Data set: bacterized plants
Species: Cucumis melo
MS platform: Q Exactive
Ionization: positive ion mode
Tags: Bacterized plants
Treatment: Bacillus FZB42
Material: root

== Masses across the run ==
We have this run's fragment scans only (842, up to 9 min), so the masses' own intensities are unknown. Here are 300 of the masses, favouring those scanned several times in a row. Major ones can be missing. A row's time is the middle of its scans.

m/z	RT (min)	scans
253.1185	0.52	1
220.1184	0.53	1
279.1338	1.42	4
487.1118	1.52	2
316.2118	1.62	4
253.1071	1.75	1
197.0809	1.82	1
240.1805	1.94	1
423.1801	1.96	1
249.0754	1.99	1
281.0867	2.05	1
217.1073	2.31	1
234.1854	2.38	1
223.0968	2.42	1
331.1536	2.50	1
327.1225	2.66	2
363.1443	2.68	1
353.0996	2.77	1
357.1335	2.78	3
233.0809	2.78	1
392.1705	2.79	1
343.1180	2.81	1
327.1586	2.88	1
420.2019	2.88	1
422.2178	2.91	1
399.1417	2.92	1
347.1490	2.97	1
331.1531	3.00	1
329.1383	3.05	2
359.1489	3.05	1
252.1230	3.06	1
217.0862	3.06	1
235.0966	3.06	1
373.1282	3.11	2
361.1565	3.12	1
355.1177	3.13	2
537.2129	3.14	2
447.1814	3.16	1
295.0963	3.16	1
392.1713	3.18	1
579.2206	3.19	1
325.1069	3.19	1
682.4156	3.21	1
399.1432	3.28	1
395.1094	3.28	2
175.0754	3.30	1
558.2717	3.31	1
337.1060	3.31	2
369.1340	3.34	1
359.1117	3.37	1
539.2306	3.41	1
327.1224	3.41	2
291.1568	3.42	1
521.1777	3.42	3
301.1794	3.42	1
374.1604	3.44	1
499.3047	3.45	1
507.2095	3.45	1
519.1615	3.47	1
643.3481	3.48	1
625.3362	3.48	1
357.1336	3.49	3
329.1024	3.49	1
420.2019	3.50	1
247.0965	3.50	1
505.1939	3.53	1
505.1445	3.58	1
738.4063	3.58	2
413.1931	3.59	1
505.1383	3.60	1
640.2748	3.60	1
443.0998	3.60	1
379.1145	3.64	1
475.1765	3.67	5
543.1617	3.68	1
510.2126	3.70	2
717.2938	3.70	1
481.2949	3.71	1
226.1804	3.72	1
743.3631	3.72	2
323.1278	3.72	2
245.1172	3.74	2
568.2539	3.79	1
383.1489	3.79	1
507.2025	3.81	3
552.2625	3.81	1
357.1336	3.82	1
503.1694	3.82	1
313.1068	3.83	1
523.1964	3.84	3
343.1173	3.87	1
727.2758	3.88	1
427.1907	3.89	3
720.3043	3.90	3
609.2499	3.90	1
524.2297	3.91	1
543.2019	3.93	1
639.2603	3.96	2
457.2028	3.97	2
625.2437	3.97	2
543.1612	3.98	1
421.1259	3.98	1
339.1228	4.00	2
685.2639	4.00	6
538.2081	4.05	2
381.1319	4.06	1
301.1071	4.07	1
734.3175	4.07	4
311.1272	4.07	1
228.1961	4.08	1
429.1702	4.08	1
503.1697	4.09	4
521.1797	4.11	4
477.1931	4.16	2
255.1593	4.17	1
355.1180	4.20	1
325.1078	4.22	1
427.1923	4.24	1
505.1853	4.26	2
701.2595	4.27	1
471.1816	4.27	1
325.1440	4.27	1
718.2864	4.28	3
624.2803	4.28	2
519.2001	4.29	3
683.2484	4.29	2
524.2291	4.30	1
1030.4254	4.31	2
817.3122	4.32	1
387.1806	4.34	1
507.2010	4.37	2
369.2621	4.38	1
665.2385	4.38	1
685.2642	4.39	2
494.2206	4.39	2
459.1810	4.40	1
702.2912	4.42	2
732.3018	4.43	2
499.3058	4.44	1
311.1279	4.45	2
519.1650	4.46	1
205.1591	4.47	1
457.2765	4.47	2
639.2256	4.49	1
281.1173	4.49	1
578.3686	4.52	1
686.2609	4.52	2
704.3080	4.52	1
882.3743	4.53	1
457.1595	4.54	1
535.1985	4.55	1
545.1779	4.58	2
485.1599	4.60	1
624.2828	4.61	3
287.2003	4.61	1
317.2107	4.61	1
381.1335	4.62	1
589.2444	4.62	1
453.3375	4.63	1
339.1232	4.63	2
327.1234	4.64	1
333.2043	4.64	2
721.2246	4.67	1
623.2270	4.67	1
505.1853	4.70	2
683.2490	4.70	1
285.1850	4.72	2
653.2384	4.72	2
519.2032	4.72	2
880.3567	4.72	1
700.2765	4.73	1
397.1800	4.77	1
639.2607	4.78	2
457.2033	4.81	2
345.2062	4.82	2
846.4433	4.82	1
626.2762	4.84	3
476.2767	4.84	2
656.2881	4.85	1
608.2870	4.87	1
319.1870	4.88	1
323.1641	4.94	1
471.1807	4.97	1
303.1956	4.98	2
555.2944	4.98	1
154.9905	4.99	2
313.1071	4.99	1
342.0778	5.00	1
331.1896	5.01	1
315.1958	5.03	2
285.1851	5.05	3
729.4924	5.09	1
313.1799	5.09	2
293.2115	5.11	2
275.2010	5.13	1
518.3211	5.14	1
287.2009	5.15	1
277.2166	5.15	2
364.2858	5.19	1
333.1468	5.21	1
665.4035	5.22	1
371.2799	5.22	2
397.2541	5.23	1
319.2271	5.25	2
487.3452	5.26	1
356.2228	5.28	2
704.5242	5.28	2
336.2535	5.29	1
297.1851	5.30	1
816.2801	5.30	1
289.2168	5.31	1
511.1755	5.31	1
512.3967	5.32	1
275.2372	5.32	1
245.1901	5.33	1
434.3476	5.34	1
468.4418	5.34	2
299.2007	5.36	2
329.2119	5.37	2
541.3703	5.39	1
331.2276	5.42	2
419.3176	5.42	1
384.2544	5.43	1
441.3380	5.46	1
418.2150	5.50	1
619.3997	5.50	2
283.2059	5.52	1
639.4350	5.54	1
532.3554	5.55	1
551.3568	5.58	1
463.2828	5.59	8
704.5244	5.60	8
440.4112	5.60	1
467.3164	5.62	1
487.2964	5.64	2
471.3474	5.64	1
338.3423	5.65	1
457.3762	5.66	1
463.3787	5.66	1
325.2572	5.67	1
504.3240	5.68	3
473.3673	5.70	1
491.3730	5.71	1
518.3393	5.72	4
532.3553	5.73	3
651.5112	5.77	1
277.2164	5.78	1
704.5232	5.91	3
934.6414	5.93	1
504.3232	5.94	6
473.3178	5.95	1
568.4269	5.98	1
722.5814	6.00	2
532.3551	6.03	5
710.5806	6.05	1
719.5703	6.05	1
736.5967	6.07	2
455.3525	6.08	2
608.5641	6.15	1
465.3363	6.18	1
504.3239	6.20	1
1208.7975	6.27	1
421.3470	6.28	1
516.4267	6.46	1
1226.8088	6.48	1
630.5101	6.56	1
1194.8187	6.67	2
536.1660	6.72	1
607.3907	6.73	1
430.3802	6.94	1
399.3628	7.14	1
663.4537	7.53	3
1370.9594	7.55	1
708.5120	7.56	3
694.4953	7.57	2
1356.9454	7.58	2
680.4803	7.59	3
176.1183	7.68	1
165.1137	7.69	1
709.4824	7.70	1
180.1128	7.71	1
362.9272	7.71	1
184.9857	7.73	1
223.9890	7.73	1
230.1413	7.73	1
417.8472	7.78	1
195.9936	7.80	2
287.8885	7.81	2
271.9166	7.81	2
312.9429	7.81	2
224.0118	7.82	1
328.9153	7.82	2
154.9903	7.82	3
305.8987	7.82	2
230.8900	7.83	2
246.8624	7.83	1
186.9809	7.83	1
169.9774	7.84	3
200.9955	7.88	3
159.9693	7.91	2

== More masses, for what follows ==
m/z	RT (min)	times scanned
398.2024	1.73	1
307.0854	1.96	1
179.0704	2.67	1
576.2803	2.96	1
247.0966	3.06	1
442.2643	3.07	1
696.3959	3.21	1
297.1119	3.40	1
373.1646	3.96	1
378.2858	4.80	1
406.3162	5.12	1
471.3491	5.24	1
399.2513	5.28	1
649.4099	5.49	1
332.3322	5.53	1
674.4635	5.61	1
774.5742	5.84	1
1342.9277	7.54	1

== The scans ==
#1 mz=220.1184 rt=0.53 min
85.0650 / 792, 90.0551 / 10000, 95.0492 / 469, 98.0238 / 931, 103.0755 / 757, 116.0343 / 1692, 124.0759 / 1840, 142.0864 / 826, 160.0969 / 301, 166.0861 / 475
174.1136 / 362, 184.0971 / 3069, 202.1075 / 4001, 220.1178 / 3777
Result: pantothenic acid, C9H17NO5, [M+H]+, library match (level 2). SMILES CC(C)(CO)C(O)C(=O)NCCC(=O)O.
Fragment ions:
220.1178 precursor
202.1075 C9H16NO4+
184.0971 C9H14NO3+
174.1136 C8H16NO3+
166.0861 C9H12NO2+
160.0969 C7H14NO3+ (*CNC(=O)C(O)C(C)(C)CO)
142.0864 C7H12NO2+
124.0759 C7H10NO+
116.0343 C4H6NO3+ (*C(=O)NCCC(=O)O)
103.0755 C5H11O2+ (*C(O)C(C)(C)CO)
98.0238 C4H4NO2+
95.0492 C6H7O+
90.0551 C3H8NO2+
85.0650 C5H9O+

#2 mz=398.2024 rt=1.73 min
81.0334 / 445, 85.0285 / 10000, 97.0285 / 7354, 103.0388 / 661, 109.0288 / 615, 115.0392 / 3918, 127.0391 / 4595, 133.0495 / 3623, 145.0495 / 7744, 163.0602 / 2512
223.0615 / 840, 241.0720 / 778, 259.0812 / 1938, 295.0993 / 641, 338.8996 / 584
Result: Tentatively C=C(C)CCOC1OC(COC2OCC(O)C(O)C2O)C(O)C(O)C1O or a related isomer (C16H28O10, [M+NH4]+). (p = 0.52). Class: Fatty Acyls.
Fragment ions:
163.0602 C6H11O5+
145.0495 C6H9O4+
133.0495 C5H9O4+
127.0391 C6H7O3+
115.0392 C5H7O3+
109.0288 C6H5O2+
103.0388 C4H7O3+
97.0285 C5H5O2+
85.0285 C4H5O2+
81.0334 C5H5O+
Structure candidates for C16H28O10 [M+NH4]+, most likely first:
0.08 C=C(C)CCOC1OC(COC2OCC(O)C(O)C2O)C(O)C(O)C1O
0.05 C=C(C)CCOC1OC(COC2OC(CO)C(O)C2O)C(O)C(O)C1O
0.05 CCC=CCOC1OC(COC2OCC(O)C(O)C2O)C(O)C(O)C1O
0.82 other

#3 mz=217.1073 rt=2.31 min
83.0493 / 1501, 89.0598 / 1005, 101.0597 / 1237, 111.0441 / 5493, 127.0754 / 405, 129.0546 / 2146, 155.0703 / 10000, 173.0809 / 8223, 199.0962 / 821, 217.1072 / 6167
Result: Tentatively Lactone G (AA-DEG), O=C1CCCCC(=O)OCCOCCO1 (C10H16O5, [M+H]+). (p = 0.62).
Fragment ions:
217.1072 precursor
199.0962 C10H15O4+
173.0809 C8H13O4+
155.0703 C8H11O3+
129.0546 C6H9O3+
127.0754 C7H11O2+
111.0441 C6H7O2+
101.0597 C5H9O2+
89.0598 C4H9O2+
83.0493 C5H7O+
Structure candidates for C10H16O5 [M+H]+, most likely first:
0.62 Lactone G (AA-DEG), O=C1CCCCC(=O)OCCOCCO1
0.38 other

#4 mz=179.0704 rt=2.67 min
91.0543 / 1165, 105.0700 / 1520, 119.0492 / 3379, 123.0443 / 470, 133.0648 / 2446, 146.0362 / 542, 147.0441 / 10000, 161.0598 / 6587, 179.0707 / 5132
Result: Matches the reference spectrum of Coniferyl aldehyde. Formula C10H10O3, ion [M+H]+, structure C(=CC=O)c1ccc(O)c(OC)c1. Belongs to Benzenoids > Phenols.
Fragment ions:
179.0707 precursor
161.0598 C10H9O2+
147.0441 C9H7O2+ coumaroyl acylium
133.0648 C9H9O+
123.0443 C7H7O2+ (*c1ccc(O)c(OC)c1)
119.0492 C8H7O+
105.0700 C8H9+
91.0543 C7H7+ benzyl/tropylium

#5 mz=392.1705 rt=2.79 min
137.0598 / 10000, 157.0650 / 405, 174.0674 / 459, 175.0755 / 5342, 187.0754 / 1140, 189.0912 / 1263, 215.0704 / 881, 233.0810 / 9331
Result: Formula C20H22O7, ion [M+NH4]+. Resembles Nortrachelogenin (C1(=O)OCC(Cc2ccc(O)c(OC)c2)C1(O)Cc1ccc(O)c(OC)c1) but not peak for peak; possibly an isomer. (Lignans, neolignans and related compounds > Furanoid lignans).
Fragment ions:
233.0810 C13H13O4+
189.0912 C12H13O2+
187.0754 C12H11O2+
175.0755 C11H11O2+
157.0650 C11H9O+
137.0598 C8H9O2+

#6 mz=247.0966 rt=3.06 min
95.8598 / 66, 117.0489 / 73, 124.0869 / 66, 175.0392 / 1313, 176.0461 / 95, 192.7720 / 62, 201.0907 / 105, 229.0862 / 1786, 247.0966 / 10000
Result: Tentatively Marmesin, CC(C)(O)C1Cc2cc3ccc(=O)oc3cc2O1 (C14H14O4, [M+H]+). (p = 0.59). Class: Coumarins and derivatives.
Fragment ions:
247.0966 precursor
229.0862 C14H13O3+
201.0907 C13H13O2+
175.0392 C10H7O3+
Structure candidates for C14H14O4 [M+H]+, most likely first:
0.59 Marmesin, CC(C)(O)C1Cc2cc3ccc(=O)oc3cc2O1
0.07 Aegelinol, CC1(C)Oc2cc3oc(=O)ccc3cc2CC1O
0.03 CC1(C)Oc2ccc3oc(=O)ccc3c2CC1O
0.31 other

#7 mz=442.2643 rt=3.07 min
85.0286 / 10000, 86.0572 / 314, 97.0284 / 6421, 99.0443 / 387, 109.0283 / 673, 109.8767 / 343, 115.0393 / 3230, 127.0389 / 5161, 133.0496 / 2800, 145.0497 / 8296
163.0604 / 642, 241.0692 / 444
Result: CCCCCCCCOC1OC(COC2OCC(O)C(O)C2O)C(O)C(O)C1O or a close isomer (C19H36O10, [M+NH4]+). (p = 0.96). Class: Fatty Acyls.
Fragment ions:
163.0604 C6H11O5+
145.0497 C6H9O4+
133.0496 C5H9O4+
127.0389 C6H7O3+
115.0393 C5H7O3+
109.0283 C6H5O2+
97.0284 C5H5O2+
85.0286 C4H5O2+
Structure candidates for C19H36O10 [M+NH4]+, most likely first:
0.14 CCCCCCCCOC1OC(COC2OCC(O)C(O)C2O)C(O)C(O)C1O
0.86 other

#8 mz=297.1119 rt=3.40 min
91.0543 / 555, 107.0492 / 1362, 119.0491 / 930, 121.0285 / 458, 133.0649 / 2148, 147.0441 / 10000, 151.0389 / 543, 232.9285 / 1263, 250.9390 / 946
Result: Tentatively O=C(C=Cc1ccc(O)cc1)OCC=Cc1ccc(O)cc1 (C18H16O4, [M+H]+). (p = 0.66). Class: Cinnamic acids and derivatives.
Fragment ions:
151.0389 C8H7O3+
147.0441 C9H7O2+
133.0649 C9H9O+
121.0285 C7H5O2+
119.0491 C8H7O+
107.0492 C7H7O+
91.0543 C7H7+
Structure candidates for C18H16O4 [M+H]+, most likely first:
0.66 O=C(C=Cc1ccc(O)cc1)OCC=Cc1ccc(O)cc1
0.34 other

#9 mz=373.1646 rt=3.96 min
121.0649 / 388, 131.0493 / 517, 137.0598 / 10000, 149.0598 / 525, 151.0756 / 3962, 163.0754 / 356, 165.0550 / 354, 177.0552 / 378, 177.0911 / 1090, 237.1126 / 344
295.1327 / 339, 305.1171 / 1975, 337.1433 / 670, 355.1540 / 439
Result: Neutral formula C21H24O6 ([M+H]+); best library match arctigenin, SMILES O=C1OCC(Cc2ccc(OC)c(OC)c2)C1Cc1ccc(O)c(OC)c1. Class: Lignans, neolignans and related compounds > Furanoid lignans.
Fragment ions:
355.1540 C21H23O5+
337.1433 C21H21O4+
305.1171 C20H17O3+
295.1327 C19H19O3+
237.1126 C13H17O4+
177.0911 C11H13O2+
177.0552 C10H9O3+
165.0550 C9H9O3+
151.0756 C9H11O2+ (*Cc1ccc(OC)c(OC)c1)
149.0598 C9H9O2+
137.0598 C8H9O2+
121.0649 C8H9O+ methoxybenzyl

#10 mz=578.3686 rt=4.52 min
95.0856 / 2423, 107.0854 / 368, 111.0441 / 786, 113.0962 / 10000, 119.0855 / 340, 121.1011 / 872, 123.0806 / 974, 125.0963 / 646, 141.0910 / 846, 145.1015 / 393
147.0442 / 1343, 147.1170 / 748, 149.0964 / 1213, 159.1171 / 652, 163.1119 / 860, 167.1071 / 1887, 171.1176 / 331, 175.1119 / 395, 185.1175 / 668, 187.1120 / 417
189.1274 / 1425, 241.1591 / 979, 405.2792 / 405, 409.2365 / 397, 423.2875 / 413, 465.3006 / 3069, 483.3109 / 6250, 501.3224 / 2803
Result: Tentative: Dihydrocucurbitacin b (C32H48O8, [M+NH4]+), CC(=O)OC(C)(C)CCC(=O)C(C)(O)C1C(O)CC2(C)C3CC=C4C(CC(O)C(=O)C4(C)C)C3(C)C(=O)CC12C, or a close isomer. Compound class: Steroids and steroid derivatives.
Fragment ions:
501.3224 C30H45O6+
483.3109 C30H43O5+
465.3006 C30H41O4+
189.1274 C13H17O+
187.1120 C13H15O+
185.1175 C10H17O3+
175.1119 C12H15O+
171.1176 C13H15+
167.1071 C10H15O2+
163.1119 C11H15O+
159.1171 C12H15+
149.0964 C10H13O+
147.1170 C11H15+
145.1015 C11H13+
141.0910 C8H13O2+
123.0806 C8H11O+
121.1011 C9H13+
119.0855 C9H11+
113.0962 C7H13O+
111.0441 C6H7O2+
107.0854 C8H11+
95.0856 C7H11+

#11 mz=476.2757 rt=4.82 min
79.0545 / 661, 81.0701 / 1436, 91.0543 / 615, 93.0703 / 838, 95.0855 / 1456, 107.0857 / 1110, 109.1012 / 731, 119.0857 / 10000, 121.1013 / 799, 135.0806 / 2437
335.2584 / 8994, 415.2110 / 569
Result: Level 3: LPE 18:3 | C23H42NO7P | [M+H]+.
Fragment ions:
335.2584 C21H35O3+
135.0806 C9H11O+
121.1013 C9H13+
119.0857 C9H11+
109.1012 C8H13+
107.0857 C8H11+
95.0855 C7H11+
93.0703 C7H9+
91.0543 C7H7+
81.0701 C6H9+
79.0545 C6H7+

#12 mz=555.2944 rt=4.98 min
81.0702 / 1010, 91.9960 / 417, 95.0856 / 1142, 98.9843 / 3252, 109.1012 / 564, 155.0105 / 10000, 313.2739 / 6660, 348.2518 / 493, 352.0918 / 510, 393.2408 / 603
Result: A weak lead: LPI 16:0, C25H49O12P, [M+H-H2O]+. (p = 0.63).
Fragment ions:
393.2408 C19H38O6P+
313.2739 C19H37O3+
155.0105 C3H8O5P+
109.1012 C8H13+
98.9843 H4O4P+
95.0856 C7H11+
81.0702 C6H9+

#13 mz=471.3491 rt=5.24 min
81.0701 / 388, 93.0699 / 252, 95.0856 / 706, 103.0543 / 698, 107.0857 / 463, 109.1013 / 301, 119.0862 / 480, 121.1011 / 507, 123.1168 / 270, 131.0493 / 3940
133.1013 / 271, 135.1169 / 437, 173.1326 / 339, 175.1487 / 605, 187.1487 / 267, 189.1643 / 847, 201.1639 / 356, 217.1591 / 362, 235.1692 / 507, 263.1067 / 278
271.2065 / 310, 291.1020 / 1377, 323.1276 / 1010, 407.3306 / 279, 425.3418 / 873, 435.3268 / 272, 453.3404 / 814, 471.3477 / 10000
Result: [M+H]+ of C30H46O4, probably enoxolone, CC1(C(=O)O)CCC2(C)CCC3(C)C(=CC(=O)C4C5(C)CCC(O)C(C)(C)C5CCC43C)C2C1. (p = 0.78).
Fragment ions:
471.3477 precursor
435.3268 C30H43O2+
425.3418 C29H45O2+
407.3306 C29H43O+
271.2065 C19H27O+
235.1692 C15H23O2+
217.1591 C15H21O+
201.1639 C15H21+
189.1643 C14H21+
187.1487 C14H19+
175.1487 C13H19+
173.1326 C13H17+
135.1169 C10H15+
133.1013 C10H13+
131.0493 C9H7O+
123.1168 C9H15+
121.1011 C9H13+
119.0862 C9H11+
109.1013 C8H13+
107.0857 C8H11+
103.0543 C8H7+
95.0856 C7H11+
93.0699 C7H9+
81.0701 C6H9+
Structure candidates for C30H46O4 [M+H]+, most likely first:
0.78 enoxolone, CC1(C(=O)O)CCC2(C)CCC3(C)C(=CC(=O)C4C5(C)CCC(O)C(C)(C)C5CCC43C)C2C1
0.05 CC1(C(=O)O)CCC2(C)CCC3(C)C(C(=O)C=C4C5(C)CCC(O)C(C)(C)C5CCC43C)C2C1
0.05 Obtusilin, CC1CCC2(C(=O)O)CCC3(C)C(=CC(=O)C4C5(C)CCC(O)C(C)(C)C5CCC43C)C2C1C
0.04 CC1(C)CCC2(C(=O)O)CCC3(C)C(=CC(=O)C4C5(C)CCC(O)C(C)(C)C5CCC43C)C2C1
0.08 other

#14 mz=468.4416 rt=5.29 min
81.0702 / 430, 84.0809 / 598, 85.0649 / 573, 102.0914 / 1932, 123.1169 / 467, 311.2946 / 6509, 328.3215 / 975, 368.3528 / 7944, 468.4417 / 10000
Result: Likely CCCCCCCCCCCCCCCCCC(=O)OCCN1C(C)(C)CC(O)CC1(C)C or a close isomer (C29H57NO3, [M+H]+). (p = 0.71). Class: Fatty Acyls.
Fragment ions:
468.4417 precursor
368.3528 C23H46NO2+
328.3215 C20H42NO2+
311.2946 C20H39O2+
123.1169 C9H15+
102.0914 C5H12NO+
85.0649 C5H9O+
84.0809 C5H10N+
81.0702 C6H9+

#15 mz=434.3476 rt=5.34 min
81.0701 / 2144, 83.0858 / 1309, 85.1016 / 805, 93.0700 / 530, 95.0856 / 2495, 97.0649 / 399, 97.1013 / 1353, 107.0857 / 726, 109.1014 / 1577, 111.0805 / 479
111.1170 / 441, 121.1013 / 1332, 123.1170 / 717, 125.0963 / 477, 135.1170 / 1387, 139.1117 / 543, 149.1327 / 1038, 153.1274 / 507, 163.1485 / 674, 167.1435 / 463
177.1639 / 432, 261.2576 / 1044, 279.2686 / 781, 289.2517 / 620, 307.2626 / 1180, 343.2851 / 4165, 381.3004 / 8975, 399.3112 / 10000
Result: Probably MG 20:1;O2, C23H44O6, as [M+NH4]+. (p = 0.84).
Fragment ions:
399.3112 C23H43O5+
381.3004 C23H41O4+
343.2851 C20H39O4+
307.2626 C20H35O2+
289.2517 C20H33O+
177.1639 C13H21+
167.1435 C11H19O+
163.1485 C12H19+
153.1274 C10H17O+
149.1327 C11H17+
139.1117 C9H15O+
135.1170 C10H15+
125.0963 C8H13O+
123.1170 C9H15+
121.1013 C9H13+
111.1170 C8H15+
111.0805 C7H11O+
109.1014 C8H13+
107.0857 C8H11+
97.1013 C7H13+
95.0856 C7H11+
93.0700 C7H9+
85.1016 C6H13+
83.0858 C6H11+
81.0701 C6H9+

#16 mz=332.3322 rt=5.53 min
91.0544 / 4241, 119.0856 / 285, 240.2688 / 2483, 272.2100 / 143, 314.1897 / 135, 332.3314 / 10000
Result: Likely Benzyl-dimethyl-tetradecylammonium, CCCCCCCCCCCCCC[N+](C)(C)Cc1ccccc1 or a close isomer (C23H42N, [M]+). (p = 0.87). Class: Benzene and substituted derivatives.
Fragment ions:
332.3314 precursor
240.2688 C16H34N+
119.0856 C9H11+
91.0544 C7H7+

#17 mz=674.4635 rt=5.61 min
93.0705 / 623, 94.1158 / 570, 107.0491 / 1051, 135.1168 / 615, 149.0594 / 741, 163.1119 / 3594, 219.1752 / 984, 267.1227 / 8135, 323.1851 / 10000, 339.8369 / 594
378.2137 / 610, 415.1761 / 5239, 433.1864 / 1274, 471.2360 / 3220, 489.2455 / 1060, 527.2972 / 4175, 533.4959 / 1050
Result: [M+NH4]+ of C39H60O8, probably CC(C)(C)c1cc(CCC(=O)OCC(CO)(CO)COC(=O)CCc2cc(C(C)(C)C)c(O)c(C(C)(C)C)c2)cc(C(C)(C)C)c1O. (p = 0.76). Class: Benzene and substituted derivatives.
Fragment ions:
433.1864 C23H29O8+
378.2137 C17H32NO8+
323.1851 C18H27O5+
267.1227 C14H19O5+
219.1752 C15H23O+ (*Cc1cc(C(C)(C)C)c(O)c(C(C)(C)C)c1)
163.1119 C11H15O+
149.0594 C9H9O2+
135.1168 C10H15+
107.0491 C7H7O+ hydroxybenzyl
93.0705 C7H9+
Structure candidates for C39H60O8 [M+NH4]+, most likely first:
0.76 CC(C)(C)c1cc(CCC(=O)OCC(CO)(CO)COC(=O)CCc2cc(C(C)(C)C)c(O)c(C(C)(C)C)c2)cc(C(C)(C)C)c1O
0.24 other

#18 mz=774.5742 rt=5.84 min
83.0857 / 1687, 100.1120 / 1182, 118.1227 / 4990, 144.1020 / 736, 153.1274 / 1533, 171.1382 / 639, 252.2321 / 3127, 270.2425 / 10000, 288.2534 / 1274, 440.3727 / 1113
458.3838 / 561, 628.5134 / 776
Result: Tentatively Rhizoleucinoside, CCCCCCCC(CC(=O)NC(CO)CC(C)C)OC(=O)CC(CCCCCCC)OC(=O)CC(CCCCCCC)OC1OC(C)C(O)C(O)C1O or a related isomer (C42H79NO11, [M+H]+). (p = 0.53).
Fragment ions:
628.5134 C36H70NO7+
458.3838 C26H52NO5+
440.3727 C26H50NO4+
288.2534 C16H34NO3+
270.2425 C16H32NO2+
252.2321 C16H30NO+
171.1382 C10H19O2+
153.1274 C10H17O+
144.1020 C7H14NO2+
118.1227 C6H16NO+
100.1120 C6H14N+
83.0857 C6H11+

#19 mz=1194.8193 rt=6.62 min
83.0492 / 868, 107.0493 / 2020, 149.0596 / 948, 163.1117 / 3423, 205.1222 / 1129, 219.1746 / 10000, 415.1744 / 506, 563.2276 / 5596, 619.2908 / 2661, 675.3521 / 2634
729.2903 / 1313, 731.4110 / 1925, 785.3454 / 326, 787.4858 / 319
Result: [M+NH4]+ of C73H108O12, probably Antioxidant 1010, CC(C)(C)c1cc(CCC(=O)OCC(COC(=O)CCc2cc(C(C)(C)C)c(O)c(C(C)(C)C)c2)(COC(=O)CCc2cc(C(C)(C)C)c(O)c(C(C)(C)C)c2)COC(=O)CCc2cc(C(C)(C)C)c(O)c(C(C)(C)C)c2)cc(C(C)(C)C)c1O. (p = 0.85).
Fragment ions:
729.2903 C41H45O12+
675.3521 C40H51O9+
415.1744 C23H27O7+
219.1746 C15H23O+ (*Cc1cc(C(C)(C)C)c(O)c(C(C)(C)C)c1)
205.1222 C13H17O2+
163.1117 C11H15O+
149.0596 C9H9O2+
107.0493 C7H7O+ hydroxybenzyl
83.0492 C5H7O+
Structure candidates for C73H108O12 [M+NH4]+, most likely first:
0.85 Antioxidant 1010, CC(C)(C)c1cc(CCC(=O)OCC(COC(=O)CCc2cc(C(C)(C)C)c(O)c(C(C)(C)C)c2)(COC(=O)CCc2cc(C(C)(C)C)c(O)c(C(C)(C)C)c2)COC(=O)CCc2cc(C(C)(C)C)c(O)c(C(C)(C)C)c2)cc(C(C)(C)C)c1O
0.15 other

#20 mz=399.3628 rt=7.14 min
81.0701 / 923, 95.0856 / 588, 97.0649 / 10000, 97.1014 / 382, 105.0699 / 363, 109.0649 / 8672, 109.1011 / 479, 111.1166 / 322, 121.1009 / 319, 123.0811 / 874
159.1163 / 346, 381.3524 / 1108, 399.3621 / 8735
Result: Tentatively campest-4-en-3-one, CC(C)C(C)CCC(C)C1CCC2C3CCC4=CC(=O)CCC4(C)C3CCC12C (C28H46O, [M+H]+). (p = 0.68). Class: Steroids and steroid derivatives.
Fragment ions:
399.3621 precursor
381.3524 C28H45+
123.0811 C8H11O+
109.1011 C8H13+
109.0649 C7H9O+
97.0649 C6H9O+
95.0856 C7H11+
81.0701 C6H9+
Structure candidates for C28H46O [M+H]+, most likely first:
0.68 campest-4-en-3-one, CC(C)C(C)CCC(C)C1CCC2C3CCC4=CC(=O)CCC4(C)C3CCC12C
0.03 CCC(C)CCCC(C)C1CCC2C3CCC4=CC(=O)CCC4(C)C3CCC12C
0.29 other

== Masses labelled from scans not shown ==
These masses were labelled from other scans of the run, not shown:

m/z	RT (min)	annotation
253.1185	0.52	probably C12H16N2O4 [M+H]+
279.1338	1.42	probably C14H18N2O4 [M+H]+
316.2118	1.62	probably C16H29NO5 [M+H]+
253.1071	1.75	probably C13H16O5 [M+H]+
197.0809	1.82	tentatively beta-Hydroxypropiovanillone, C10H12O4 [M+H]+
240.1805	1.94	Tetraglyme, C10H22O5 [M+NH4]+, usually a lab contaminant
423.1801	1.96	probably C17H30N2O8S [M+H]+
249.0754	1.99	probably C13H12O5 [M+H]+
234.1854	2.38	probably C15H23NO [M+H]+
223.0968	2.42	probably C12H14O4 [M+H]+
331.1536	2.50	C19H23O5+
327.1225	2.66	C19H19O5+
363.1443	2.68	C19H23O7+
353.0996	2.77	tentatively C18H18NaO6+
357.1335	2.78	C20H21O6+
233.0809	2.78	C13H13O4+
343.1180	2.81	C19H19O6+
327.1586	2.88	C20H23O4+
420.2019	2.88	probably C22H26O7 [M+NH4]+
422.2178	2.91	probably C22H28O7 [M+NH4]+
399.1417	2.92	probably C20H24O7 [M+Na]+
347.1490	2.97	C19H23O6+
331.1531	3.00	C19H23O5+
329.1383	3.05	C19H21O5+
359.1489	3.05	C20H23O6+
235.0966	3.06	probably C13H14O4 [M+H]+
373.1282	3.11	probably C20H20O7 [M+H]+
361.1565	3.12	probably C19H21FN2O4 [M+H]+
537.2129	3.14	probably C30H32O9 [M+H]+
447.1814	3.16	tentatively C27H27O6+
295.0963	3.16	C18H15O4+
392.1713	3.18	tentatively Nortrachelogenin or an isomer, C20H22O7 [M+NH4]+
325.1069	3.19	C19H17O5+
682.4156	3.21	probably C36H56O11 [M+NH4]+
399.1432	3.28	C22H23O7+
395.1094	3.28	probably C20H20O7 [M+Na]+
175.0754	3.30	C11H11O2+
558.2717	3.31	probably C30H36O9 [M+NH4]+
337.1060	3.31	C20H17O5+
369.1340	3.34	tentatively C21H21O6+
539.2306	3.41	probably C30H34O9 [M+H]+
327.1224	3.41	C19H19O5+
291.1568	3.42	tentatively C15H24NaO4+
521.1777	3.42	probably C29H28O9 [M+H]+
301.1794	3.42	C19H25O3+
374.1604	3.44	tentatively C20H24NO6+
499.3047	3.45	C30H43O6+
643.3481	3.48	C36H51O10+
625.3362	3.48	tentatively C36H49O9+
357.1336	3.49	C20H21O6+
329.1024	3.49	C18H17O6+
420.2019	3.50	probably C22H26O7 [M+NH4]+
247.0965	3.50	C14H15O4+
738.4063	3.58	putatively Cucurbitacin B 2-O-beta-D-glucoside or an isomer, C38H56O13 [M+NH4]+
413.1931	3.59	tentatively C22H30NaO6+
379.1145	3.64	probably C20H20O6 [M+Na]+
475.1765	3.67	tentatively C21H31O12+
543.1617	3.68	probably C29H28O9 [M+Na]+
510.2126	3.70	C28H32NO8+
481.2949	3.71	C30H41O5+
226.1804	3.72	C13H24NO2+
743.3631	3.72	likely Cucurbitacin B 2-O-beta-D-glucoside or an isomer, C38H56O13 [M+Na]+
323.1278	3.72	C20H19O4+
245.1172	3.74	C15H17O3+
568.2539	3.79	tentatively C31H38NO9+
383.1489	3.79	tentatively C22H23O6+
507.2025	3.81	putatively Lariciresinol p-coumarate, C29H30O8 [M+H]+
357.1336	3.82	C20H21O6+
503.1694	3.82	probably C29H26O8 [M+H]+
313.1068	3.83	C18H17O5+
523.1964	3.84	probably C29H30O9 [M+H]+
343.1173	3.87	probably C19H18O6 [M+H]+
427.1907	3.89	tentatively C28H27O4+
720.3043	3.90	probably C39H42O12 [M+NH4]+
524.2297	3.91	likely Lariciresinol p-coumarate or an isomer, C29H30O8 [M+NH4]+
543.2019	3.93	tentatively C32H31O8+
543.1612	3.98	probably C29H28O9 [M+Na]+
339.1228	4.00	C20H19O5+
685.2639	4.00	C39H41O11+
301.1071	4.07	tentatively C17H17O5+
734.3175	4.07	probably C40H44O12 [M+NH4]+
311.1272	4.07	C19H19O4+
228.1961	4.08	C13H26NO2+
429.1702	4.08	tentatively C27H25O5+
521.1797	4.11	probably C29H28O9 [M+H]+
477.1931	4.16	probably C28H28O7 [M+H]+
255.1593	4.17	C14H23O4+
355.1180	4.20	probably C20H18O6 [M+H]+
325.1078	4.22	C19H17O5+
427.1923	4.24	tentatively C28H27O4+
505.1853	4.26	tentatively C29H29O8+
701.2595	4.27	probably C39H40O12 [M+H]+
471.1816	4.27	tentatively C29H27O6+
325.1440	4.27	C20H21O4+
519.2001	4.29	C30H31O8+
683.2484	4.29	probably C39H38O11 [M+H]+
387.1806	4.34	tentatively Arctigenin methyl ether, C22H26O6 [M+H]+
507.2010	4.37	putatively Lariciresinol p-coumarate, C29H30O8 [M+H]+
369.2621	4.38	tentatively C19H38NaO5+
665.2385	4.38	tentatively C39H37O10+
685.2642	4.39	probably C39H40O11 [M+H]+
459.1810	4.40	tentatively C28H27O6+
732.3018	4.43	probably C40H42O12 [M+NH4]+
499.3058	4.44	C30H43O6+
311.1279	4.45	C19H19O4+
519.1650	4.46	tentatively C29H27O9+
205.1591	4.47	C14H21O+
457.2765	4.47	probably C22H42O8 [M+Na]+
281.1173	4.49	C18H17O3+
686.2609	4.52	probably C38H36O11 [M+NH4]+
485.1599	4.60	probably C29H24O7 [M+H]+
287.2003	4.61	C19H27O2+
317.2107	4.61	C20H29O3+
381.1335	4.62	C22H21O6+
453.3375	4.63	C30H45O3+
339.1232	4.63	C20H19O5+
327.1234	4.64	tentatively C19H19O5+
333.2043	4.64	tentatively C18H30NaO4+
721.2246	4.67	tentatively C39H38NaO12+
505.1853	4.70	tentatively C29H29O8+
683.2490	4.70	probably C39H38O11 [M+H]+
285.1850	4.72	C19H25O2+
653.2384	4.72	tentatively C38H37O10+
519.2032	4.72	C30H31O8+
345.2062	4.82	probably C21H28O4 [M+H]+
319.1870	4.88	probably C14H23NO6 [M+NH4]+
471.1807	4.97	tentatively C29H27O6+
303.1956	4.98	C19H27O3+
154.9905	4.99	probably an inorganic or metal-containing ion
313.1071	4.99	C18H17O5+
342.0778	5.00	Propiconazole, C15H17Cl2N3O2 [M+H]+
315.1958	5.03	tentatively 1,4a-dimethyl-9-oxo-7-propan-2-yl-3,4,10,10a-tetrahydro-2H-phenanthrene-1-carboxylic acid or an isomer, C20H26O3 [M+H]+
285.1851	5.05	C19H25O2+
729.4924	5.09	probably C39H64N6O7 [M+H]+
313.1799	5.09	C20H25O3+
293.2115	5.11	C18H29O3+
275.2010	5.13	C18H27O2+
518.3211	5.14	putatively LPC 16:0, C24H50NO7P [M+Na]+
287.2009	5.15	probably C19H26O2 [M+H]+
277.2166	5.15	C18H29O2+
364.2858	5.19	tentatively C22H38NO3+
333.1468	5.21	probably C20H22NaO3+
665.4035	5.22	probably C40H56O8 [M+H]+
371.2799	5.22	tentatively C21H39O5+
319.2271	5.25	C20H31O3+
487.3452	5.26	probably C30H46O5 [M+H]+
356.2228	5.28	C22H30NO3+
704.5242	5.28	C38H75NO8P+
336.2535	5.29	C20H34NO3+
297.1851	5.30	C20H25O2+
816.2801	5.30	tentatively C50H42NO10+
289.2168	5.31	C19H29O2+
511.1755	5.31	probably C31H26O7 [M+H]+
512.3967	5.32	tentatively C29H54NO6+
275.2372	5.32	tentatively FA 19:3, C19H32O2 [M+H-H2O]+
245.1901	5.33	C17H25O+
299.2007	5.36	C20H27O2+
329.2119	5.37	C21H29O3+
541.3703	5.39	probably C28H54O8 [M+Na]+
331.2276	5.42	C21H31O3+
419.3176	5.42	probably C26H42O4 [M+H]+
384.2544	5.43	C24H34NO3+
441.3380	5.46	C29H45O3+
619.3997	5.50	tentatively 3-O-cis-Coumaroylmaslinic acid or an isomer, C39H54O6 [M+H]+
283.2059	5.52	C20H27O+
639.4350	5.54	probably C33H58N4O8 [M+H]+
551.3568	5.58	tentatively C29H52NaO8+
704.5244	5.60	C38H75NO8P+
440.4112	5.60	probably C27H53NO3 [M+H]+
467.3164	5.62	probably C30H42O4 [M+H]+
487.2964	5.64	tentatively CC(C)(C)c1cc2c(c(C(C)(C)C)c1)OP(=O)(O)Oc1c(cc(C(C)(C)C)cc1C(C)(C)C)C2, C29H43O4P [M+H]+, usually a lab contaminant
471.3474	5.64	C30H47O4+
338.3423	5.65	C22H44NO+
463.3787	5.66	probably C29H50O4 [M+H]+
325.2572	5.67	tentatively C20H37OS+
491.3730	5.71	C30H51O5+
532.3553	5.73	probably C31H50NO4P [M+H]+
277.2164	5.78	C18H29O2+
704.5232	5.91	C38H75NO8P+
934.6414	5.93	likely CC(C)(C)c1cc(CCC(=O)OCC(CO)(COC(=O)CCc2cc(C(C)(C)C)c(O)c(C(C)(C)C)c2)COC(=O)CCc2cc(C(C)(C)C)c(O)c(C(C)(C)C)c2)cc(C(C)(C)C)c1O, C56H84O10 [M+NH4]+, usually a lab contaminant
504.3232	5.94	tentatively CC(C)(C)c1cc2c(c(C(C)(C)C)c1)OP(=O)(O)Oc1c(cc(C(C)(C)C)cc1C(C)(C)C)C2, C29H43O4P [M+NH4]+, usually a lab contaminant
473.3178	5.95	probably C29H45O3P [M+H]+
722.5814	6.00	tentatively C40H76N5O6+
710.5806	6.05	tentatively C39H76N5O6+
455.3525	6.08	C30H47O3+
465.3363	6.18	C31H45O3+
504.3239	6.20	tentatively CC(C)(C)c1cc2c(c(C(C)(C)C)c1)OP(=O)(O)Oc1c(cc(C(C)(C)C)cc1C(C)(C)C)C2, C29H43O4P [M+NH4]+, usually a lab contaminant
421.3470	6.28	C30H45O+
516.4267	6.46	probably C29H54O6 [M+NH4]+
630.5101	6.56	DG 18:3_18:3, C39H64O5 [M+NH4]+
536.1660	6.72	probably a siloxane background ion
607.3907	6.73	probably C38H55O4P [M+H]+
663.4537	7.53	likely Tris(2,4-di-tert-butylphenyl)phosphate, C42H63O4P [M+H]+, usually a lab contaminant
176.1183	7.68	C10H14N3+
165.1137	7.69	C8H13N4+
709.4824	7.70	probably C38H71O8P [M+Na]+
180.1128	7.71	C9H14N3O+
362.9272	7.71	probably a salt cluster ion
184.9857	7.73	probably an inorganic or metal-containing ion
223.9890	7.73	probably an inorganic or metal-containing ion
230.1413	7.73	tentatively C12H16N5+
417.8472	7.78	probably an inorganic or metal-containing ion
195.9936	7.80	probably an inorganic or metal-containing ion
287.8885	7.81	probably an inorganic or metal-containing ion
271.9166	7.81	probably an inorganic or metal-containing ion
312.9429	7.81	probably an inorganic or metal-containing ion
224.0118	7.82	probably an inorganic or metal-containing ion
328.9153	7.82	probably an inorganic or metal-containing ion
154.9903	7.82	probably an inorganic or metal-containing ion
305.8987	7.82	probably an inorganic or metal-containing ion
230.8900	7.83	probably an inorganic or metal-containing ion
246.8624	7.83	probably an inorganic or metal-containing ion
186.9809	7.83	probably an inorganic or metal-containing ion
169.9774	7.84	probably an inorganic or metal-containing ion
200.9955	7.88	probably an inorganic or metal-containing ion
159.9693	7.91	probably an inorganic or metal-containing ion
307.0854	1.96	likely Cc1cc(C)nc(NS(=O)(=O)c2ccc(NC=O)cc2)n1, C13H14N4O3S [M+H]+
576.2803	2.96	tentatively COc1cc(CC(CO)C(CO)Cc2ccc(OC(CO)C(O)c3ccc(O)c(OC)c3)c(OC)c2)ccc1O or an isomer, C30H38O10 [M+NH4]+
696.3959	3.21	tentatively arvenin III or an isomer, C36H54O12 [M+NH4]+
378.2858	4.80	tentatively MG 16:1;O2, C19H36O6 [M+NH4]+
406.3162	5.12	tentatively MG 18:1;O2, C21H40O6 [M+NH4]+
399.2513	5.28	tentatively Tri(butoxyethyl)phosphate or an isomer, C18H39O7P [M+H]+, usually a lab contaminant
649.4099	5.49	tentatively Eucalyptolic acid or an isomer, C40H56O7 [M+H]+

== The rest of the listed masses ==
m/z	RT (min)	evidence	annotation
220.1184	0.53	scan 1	putatively pantothenic acid, C9H17NO5 [M+H]+
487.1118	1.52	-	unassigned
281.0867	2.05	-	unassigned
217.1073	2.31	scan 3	tentatively Lactone G (AA-DEG), C10H16O5 [M+H]+, usually a lab contaminant
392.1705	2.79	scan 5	tentatively Nortrachelogenin or an isomer, C20H22O7 [M+NH4]+
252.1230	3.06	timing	probably [M+NH4]+ of the molecule that gives 235.0966 (C13H14O4)
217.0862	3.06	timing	probably [M+H-H2O]+ of the molecule that gives 235.0966 (C13H14O4)
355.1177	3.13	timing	probably [M+H-H2O]+ of the molecule that gives 373.1282 (C20H20O7)
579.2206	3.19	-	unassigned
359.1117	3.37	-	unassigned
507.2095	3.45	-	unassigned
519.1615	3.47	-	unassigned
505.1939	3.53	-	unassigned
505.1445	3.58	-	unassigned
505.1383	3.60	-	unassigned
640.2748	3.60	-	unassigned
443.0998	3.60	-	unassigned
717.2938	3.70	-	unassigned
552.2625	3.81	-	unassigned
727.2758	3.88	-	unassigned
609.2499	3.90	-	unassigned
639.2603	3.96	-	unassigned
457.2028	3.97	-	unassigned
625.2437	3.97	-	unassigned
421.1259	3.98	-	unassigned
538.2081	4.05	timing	probably [M+NH4]+ of the molecule that gives 521.1797 (C29H28O9)
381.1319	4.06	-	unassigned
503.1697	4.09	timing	probably [M+H-H2O]+ of the molecule that gives 521.1797 (C29H28O9)
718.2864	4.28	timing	probably [M+NH4]+ of the molecule that gives 701.2595 (C39H40O12)
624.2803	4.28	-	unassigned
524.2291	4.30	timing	probably [M+NH4]+ of the molecule that gives 507.2010 (putatively Lariciresinol p-coumarate)
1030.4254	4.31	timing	probably [2M+NH4]+ of the molecule that gives 507.2010 (putatively Lariciresinol p-coumarate)
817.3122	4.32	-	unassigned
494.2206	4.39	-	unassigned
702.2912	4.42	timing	probably [M+NH4]+ of the molecule that gives 685.2642 (C39H40O11)
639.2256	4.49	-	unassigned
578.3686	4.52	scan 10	tentatively Dihydrocucurbitacin b or an isomer, C32H48O8 [M+NH4]+
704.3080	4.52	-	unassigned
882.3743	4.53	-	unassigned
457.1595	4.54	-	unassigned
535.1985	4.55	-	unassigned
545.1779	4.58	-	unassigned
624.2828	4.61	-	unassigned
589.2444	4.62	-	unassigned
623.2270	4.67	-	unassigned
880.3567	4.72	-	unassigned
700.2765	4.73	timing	probably [M+NH4]+ of the molecule that gives 683.2490 (C39H38O11)
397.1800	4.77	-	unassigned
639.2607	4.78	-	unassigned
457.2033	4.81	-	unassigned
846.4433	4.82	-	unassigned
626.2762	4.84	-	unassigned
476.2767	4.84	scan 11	LPE 18:3, C23H42NO7P [M+H]+
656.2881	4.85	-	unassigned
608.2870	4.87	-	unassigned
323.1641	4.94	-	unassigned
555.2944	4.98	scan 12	tentatively LPI 16:0, C25H49O12P [M+H-H2O]+
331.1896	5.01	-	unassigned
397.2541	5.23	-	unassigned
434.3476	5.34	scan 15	likely MG 20:1;O2, C23H44O6 [M+NH4]+
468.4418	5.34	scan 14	likely CCCCCCCCCCCCCCCCCC(=O)OCCN1C(C)(C)CC(O)CC1(C)C or an isomer, C29H57NO3 [M+H]+, usually a lab contaminant
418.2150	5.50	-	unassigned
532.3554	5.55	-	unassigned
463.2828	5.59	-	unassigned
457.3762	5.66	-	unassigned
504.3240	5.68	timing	probably [M+NH4]+ of the molecule that gives 487.2964 (C29H43O4P), usually a lab contaminant
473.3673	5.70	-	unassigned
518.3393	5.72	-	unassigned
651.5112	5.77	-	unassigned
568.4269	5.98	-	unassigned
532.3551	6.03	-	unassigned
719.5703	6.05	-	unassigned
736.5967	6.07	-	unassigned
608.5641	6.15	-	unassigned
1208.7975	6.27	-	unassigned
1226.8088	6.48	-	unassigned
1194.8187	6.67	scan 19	likely Antioxidant 1010, C73H108O12 [M+NH4]+, usually a lab contaminant
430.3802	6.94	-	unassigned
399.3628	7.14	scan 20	tentatively campest-4-en-3-one, C28H46O [M+H]+
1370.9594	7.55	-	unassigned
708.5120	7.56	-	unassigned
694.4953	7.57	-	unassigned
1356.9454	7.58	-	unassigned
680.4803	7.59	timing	probably [M+NH4]+ of the molecule that gives 663.4537 (likely Tris(2,4-di-tert-butylphenyl)phosphate), usually a lab contaminant
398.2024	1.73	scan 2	tentatively C=C(C)CCOC1OC(COC2OCC(O)C(O)C2O)C(O)C(O)C1O or an isomer, C16H28O10 [M+NH4]+
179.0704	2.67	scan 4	putatively Coniferyl aldehyde, C10H10O3 [M+H]+
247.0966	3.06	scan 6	tentatively Marmesin, C14H14O4 [M+H]+
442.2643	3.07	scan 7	CCCCCCCCOC1OC(COC2OCC(O)C(O)C2O)C(O)C(O)C1O or an isomer, C19H36O10 [M+NH4]+
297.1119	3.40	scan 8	tentatively O=C(C=Cc1ccc(O)cc1)OCC=Cc1ccc(O)cc1, C18H16O4 [M+H]+
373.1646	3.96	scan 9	putatively arctigenin, C21H24O6 [M+H]+
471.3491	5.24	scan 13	likely enoxolone, C30H46O4 [M+H]+
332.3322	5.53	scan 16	likely Benzyl-dimethyl-tetradecylammonium or an isomer, C23H42N [M]+, usually a lab contaminant
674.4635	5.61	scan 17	likely CC(C)(C)c1cc(CCC(=O)OCC(CO)(CO)COC(=O)CCc2cc(C(C)(C)C)c(O)c(C(C)(C)C)c2)cc(C(C)(C)C)c1O, C39H60O8 [M+NH4]+, usually a lab contaminant
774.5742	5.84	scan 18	tentatively Rhizoleucinoside or an isomer, C42H79NO11 [M+H]+
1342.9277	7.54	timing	probably [2M+NH4]+ of the molecule that gives 663.4537 (likely Tris(2,4-di-tert-butylphenyl)phosphate), usually a lab contaminant

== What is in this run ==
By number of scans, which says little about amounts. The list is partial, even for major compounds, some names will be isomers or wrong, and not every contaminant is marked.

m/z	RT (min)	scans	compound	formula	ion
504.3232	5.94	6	tentatively CC(C)(C)c1cc2c(c(C(C)(C)C)c1)OP(=O)(O)Oc1c(cc(C(C)(C)C)cc1C(C)(C)C)C2, usually a lab contaminant	C29H43O4P	[M+NH4]+
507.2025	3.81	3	putatively Lariciresinol p-coumarate	C29H30O8	[M+H]+
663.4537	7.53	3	likely Tris(2,4-di-tert-butylphenyl)phosphate, usually a lab contaminant	C42H63O4P	[M+H]+
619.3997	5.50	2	tentatively 3-O-cis-Coumaroylmaslinic acid or an isomer	C39H54O6	[M+H]+
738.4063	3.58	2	putatively Cucurbitacin B 2-O-beta-D-glucoside or an isomer	C38H56O13	[M+NH4]+
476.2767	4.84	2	LPE 18:3	C23H42NO7P	[M+H]+
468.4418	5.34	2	likely CCCCCCCCCCCCCCCCCC(=O)OCCN1C(C)(C)CC(O)CC1(C)C or an isomer, usually a lab contaminant	C29H57NO3	[M+H]+
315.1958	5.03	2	tentatively 1,4a-dimethyl-9-oxo-7-propan-2-yl-3,4,10,10a-tetrahydro-2H-phenanthrene-1-carboxylic acid or an isomer	C20H26O3	[M+H]+
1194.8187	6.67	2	likely Antioxidant 1010, usually a lab contaminant	C73H108O12	[M+NH4]+
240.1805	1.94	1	Tetraglyme, usually a lab contaminant	C10H22O5	[M+NH4]+
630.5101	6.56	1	DG 18:3_18:3	C39H64O5	[M+NH4]+
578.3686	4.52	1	tentatively Dihydrocucurbitacin b or an isomer	C32H48O8	[M+NH4]+
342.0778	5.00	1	Propiconazole	C15H17Cl2N3O2	[M+H]+
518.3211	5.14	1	putatively LPC 16:0	C24H50NO7P	[M+Na]+
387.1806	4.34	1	tentatively Arctigenin methyl ether	C22H26O6	[M+H]+
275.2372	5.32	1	tentatively FA 19:3	C19H32O2	[M+H-H2O]+
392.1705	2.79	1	tentatively Nortrachelogenin or an isomer	C20H22O7	[M+NH4]+
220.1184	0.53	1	putatively pantothenic acid	C9H17NO5	[M+H]+
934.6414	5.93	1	likely CC(C)(C)c1cc(CCC(=O)OCC(CO)(COC(=O)CCc2cc(C(C)(C)C)c(O)c(C(C)(C)C)c2)COC(=O)CCc2cc(C(C)(C)C)c(O)c(C(C)(C)C)c2)cc(C(C)(C)C)c1O, usually a lab contaminant	C56H84O10	[M+NH4]+
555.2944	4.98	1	tentatively LPI 16:0	C25H49O12P	[M+H-H2O]+
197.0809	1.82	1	tentatively beta-Hydroxypropiovanillone	C10H12O4	[M+H]+
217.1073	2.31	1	tentatively Lactone G (AA-DEG), usually a lab contaminant	C10H16O5	[M+H]+
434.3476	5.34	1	likely MG 20:1;O2	C23H44O6	[M+NH4]+
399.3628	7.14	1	tentatively campest-4-en-3-one	C28H46O	[M+H]+
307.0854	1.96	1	likely Cc1cc(C)nc(NS(=O)(=O)c2ccc(NC=O)cc2)n1	C13H14N4O3S	[M+H]+
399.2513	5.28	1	tentatively Tri(butoxyethyl)phosphate or an isomer, usually a lab contaminant	C18H39O7P	[M+H]+
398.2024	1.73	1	tentatively C=C(C)CCOC1OC(COC2OCC(O)C(O)C2O)C(O)C(O)C1O or an isomer	C16H28O10	[M+NH4]+
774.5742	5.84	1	tentatively Rhizoleucinoside or an isomer	C42H79NO11	[M+H]+
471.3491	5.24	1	likely enoxolone	C30H46O4	[M+H]+
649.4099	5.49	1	tentatively Eucalyptolic acid or an isomer	C40H56O7	[M+H]+
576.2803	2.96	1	tentatively COc1cc(CC(CO)C(CO)Cc2ccc(OC(CO)C(O)c3ccc(O)c(OC)c3)c(OC)c2)ccc1O or an isomer	C30H38O10	[M+NH4]+
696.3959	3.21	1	tentatively arvenin III or an isomer	C36H54O12	[M+NH4]+
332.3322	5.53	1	likely Benzyl-dimethyl-tetradecylammonium or an isomer, usually a lab contaminant	C23H42N	[M]+
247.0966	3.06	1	tentatively Marmesin	C14H14O4	[M+H]+
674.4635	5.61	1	likely CC(C)(C)c1cc(CCC(=O)OCC(CO)(CO)COC(=O)CCc2cc(C(C)(C)C)c(O)c(C(C)(C)C)c2)cc(C(C)(C)C)c1O, usually a lab contaminant	C39H60O8	[M+NH4]+
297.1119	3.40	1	tentatively O=C(C=Cc1ccc(O)cc1)OCC=Cc1ccc(O)cc1	C18H16O4	[M+H]+
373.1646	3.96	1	putatively arctigenin	C21H24O6	[M+H]+
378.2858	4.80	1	tentatively MG 16:1;O2	C19H36O6	[M+NH4]+
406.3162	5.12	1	tentatively MG 18:1;O2	C21H40O6	[M+NH4]+
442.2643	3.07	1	CCCCCCCCOC1OC(COC2OCC(O)C(O)C2O)C(O)C(O)C1O or an isomer	C19H36O10	[M+NH4]+
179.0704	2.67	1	putatively Coniferyl aldehyde	C10H10O3	[M+H]+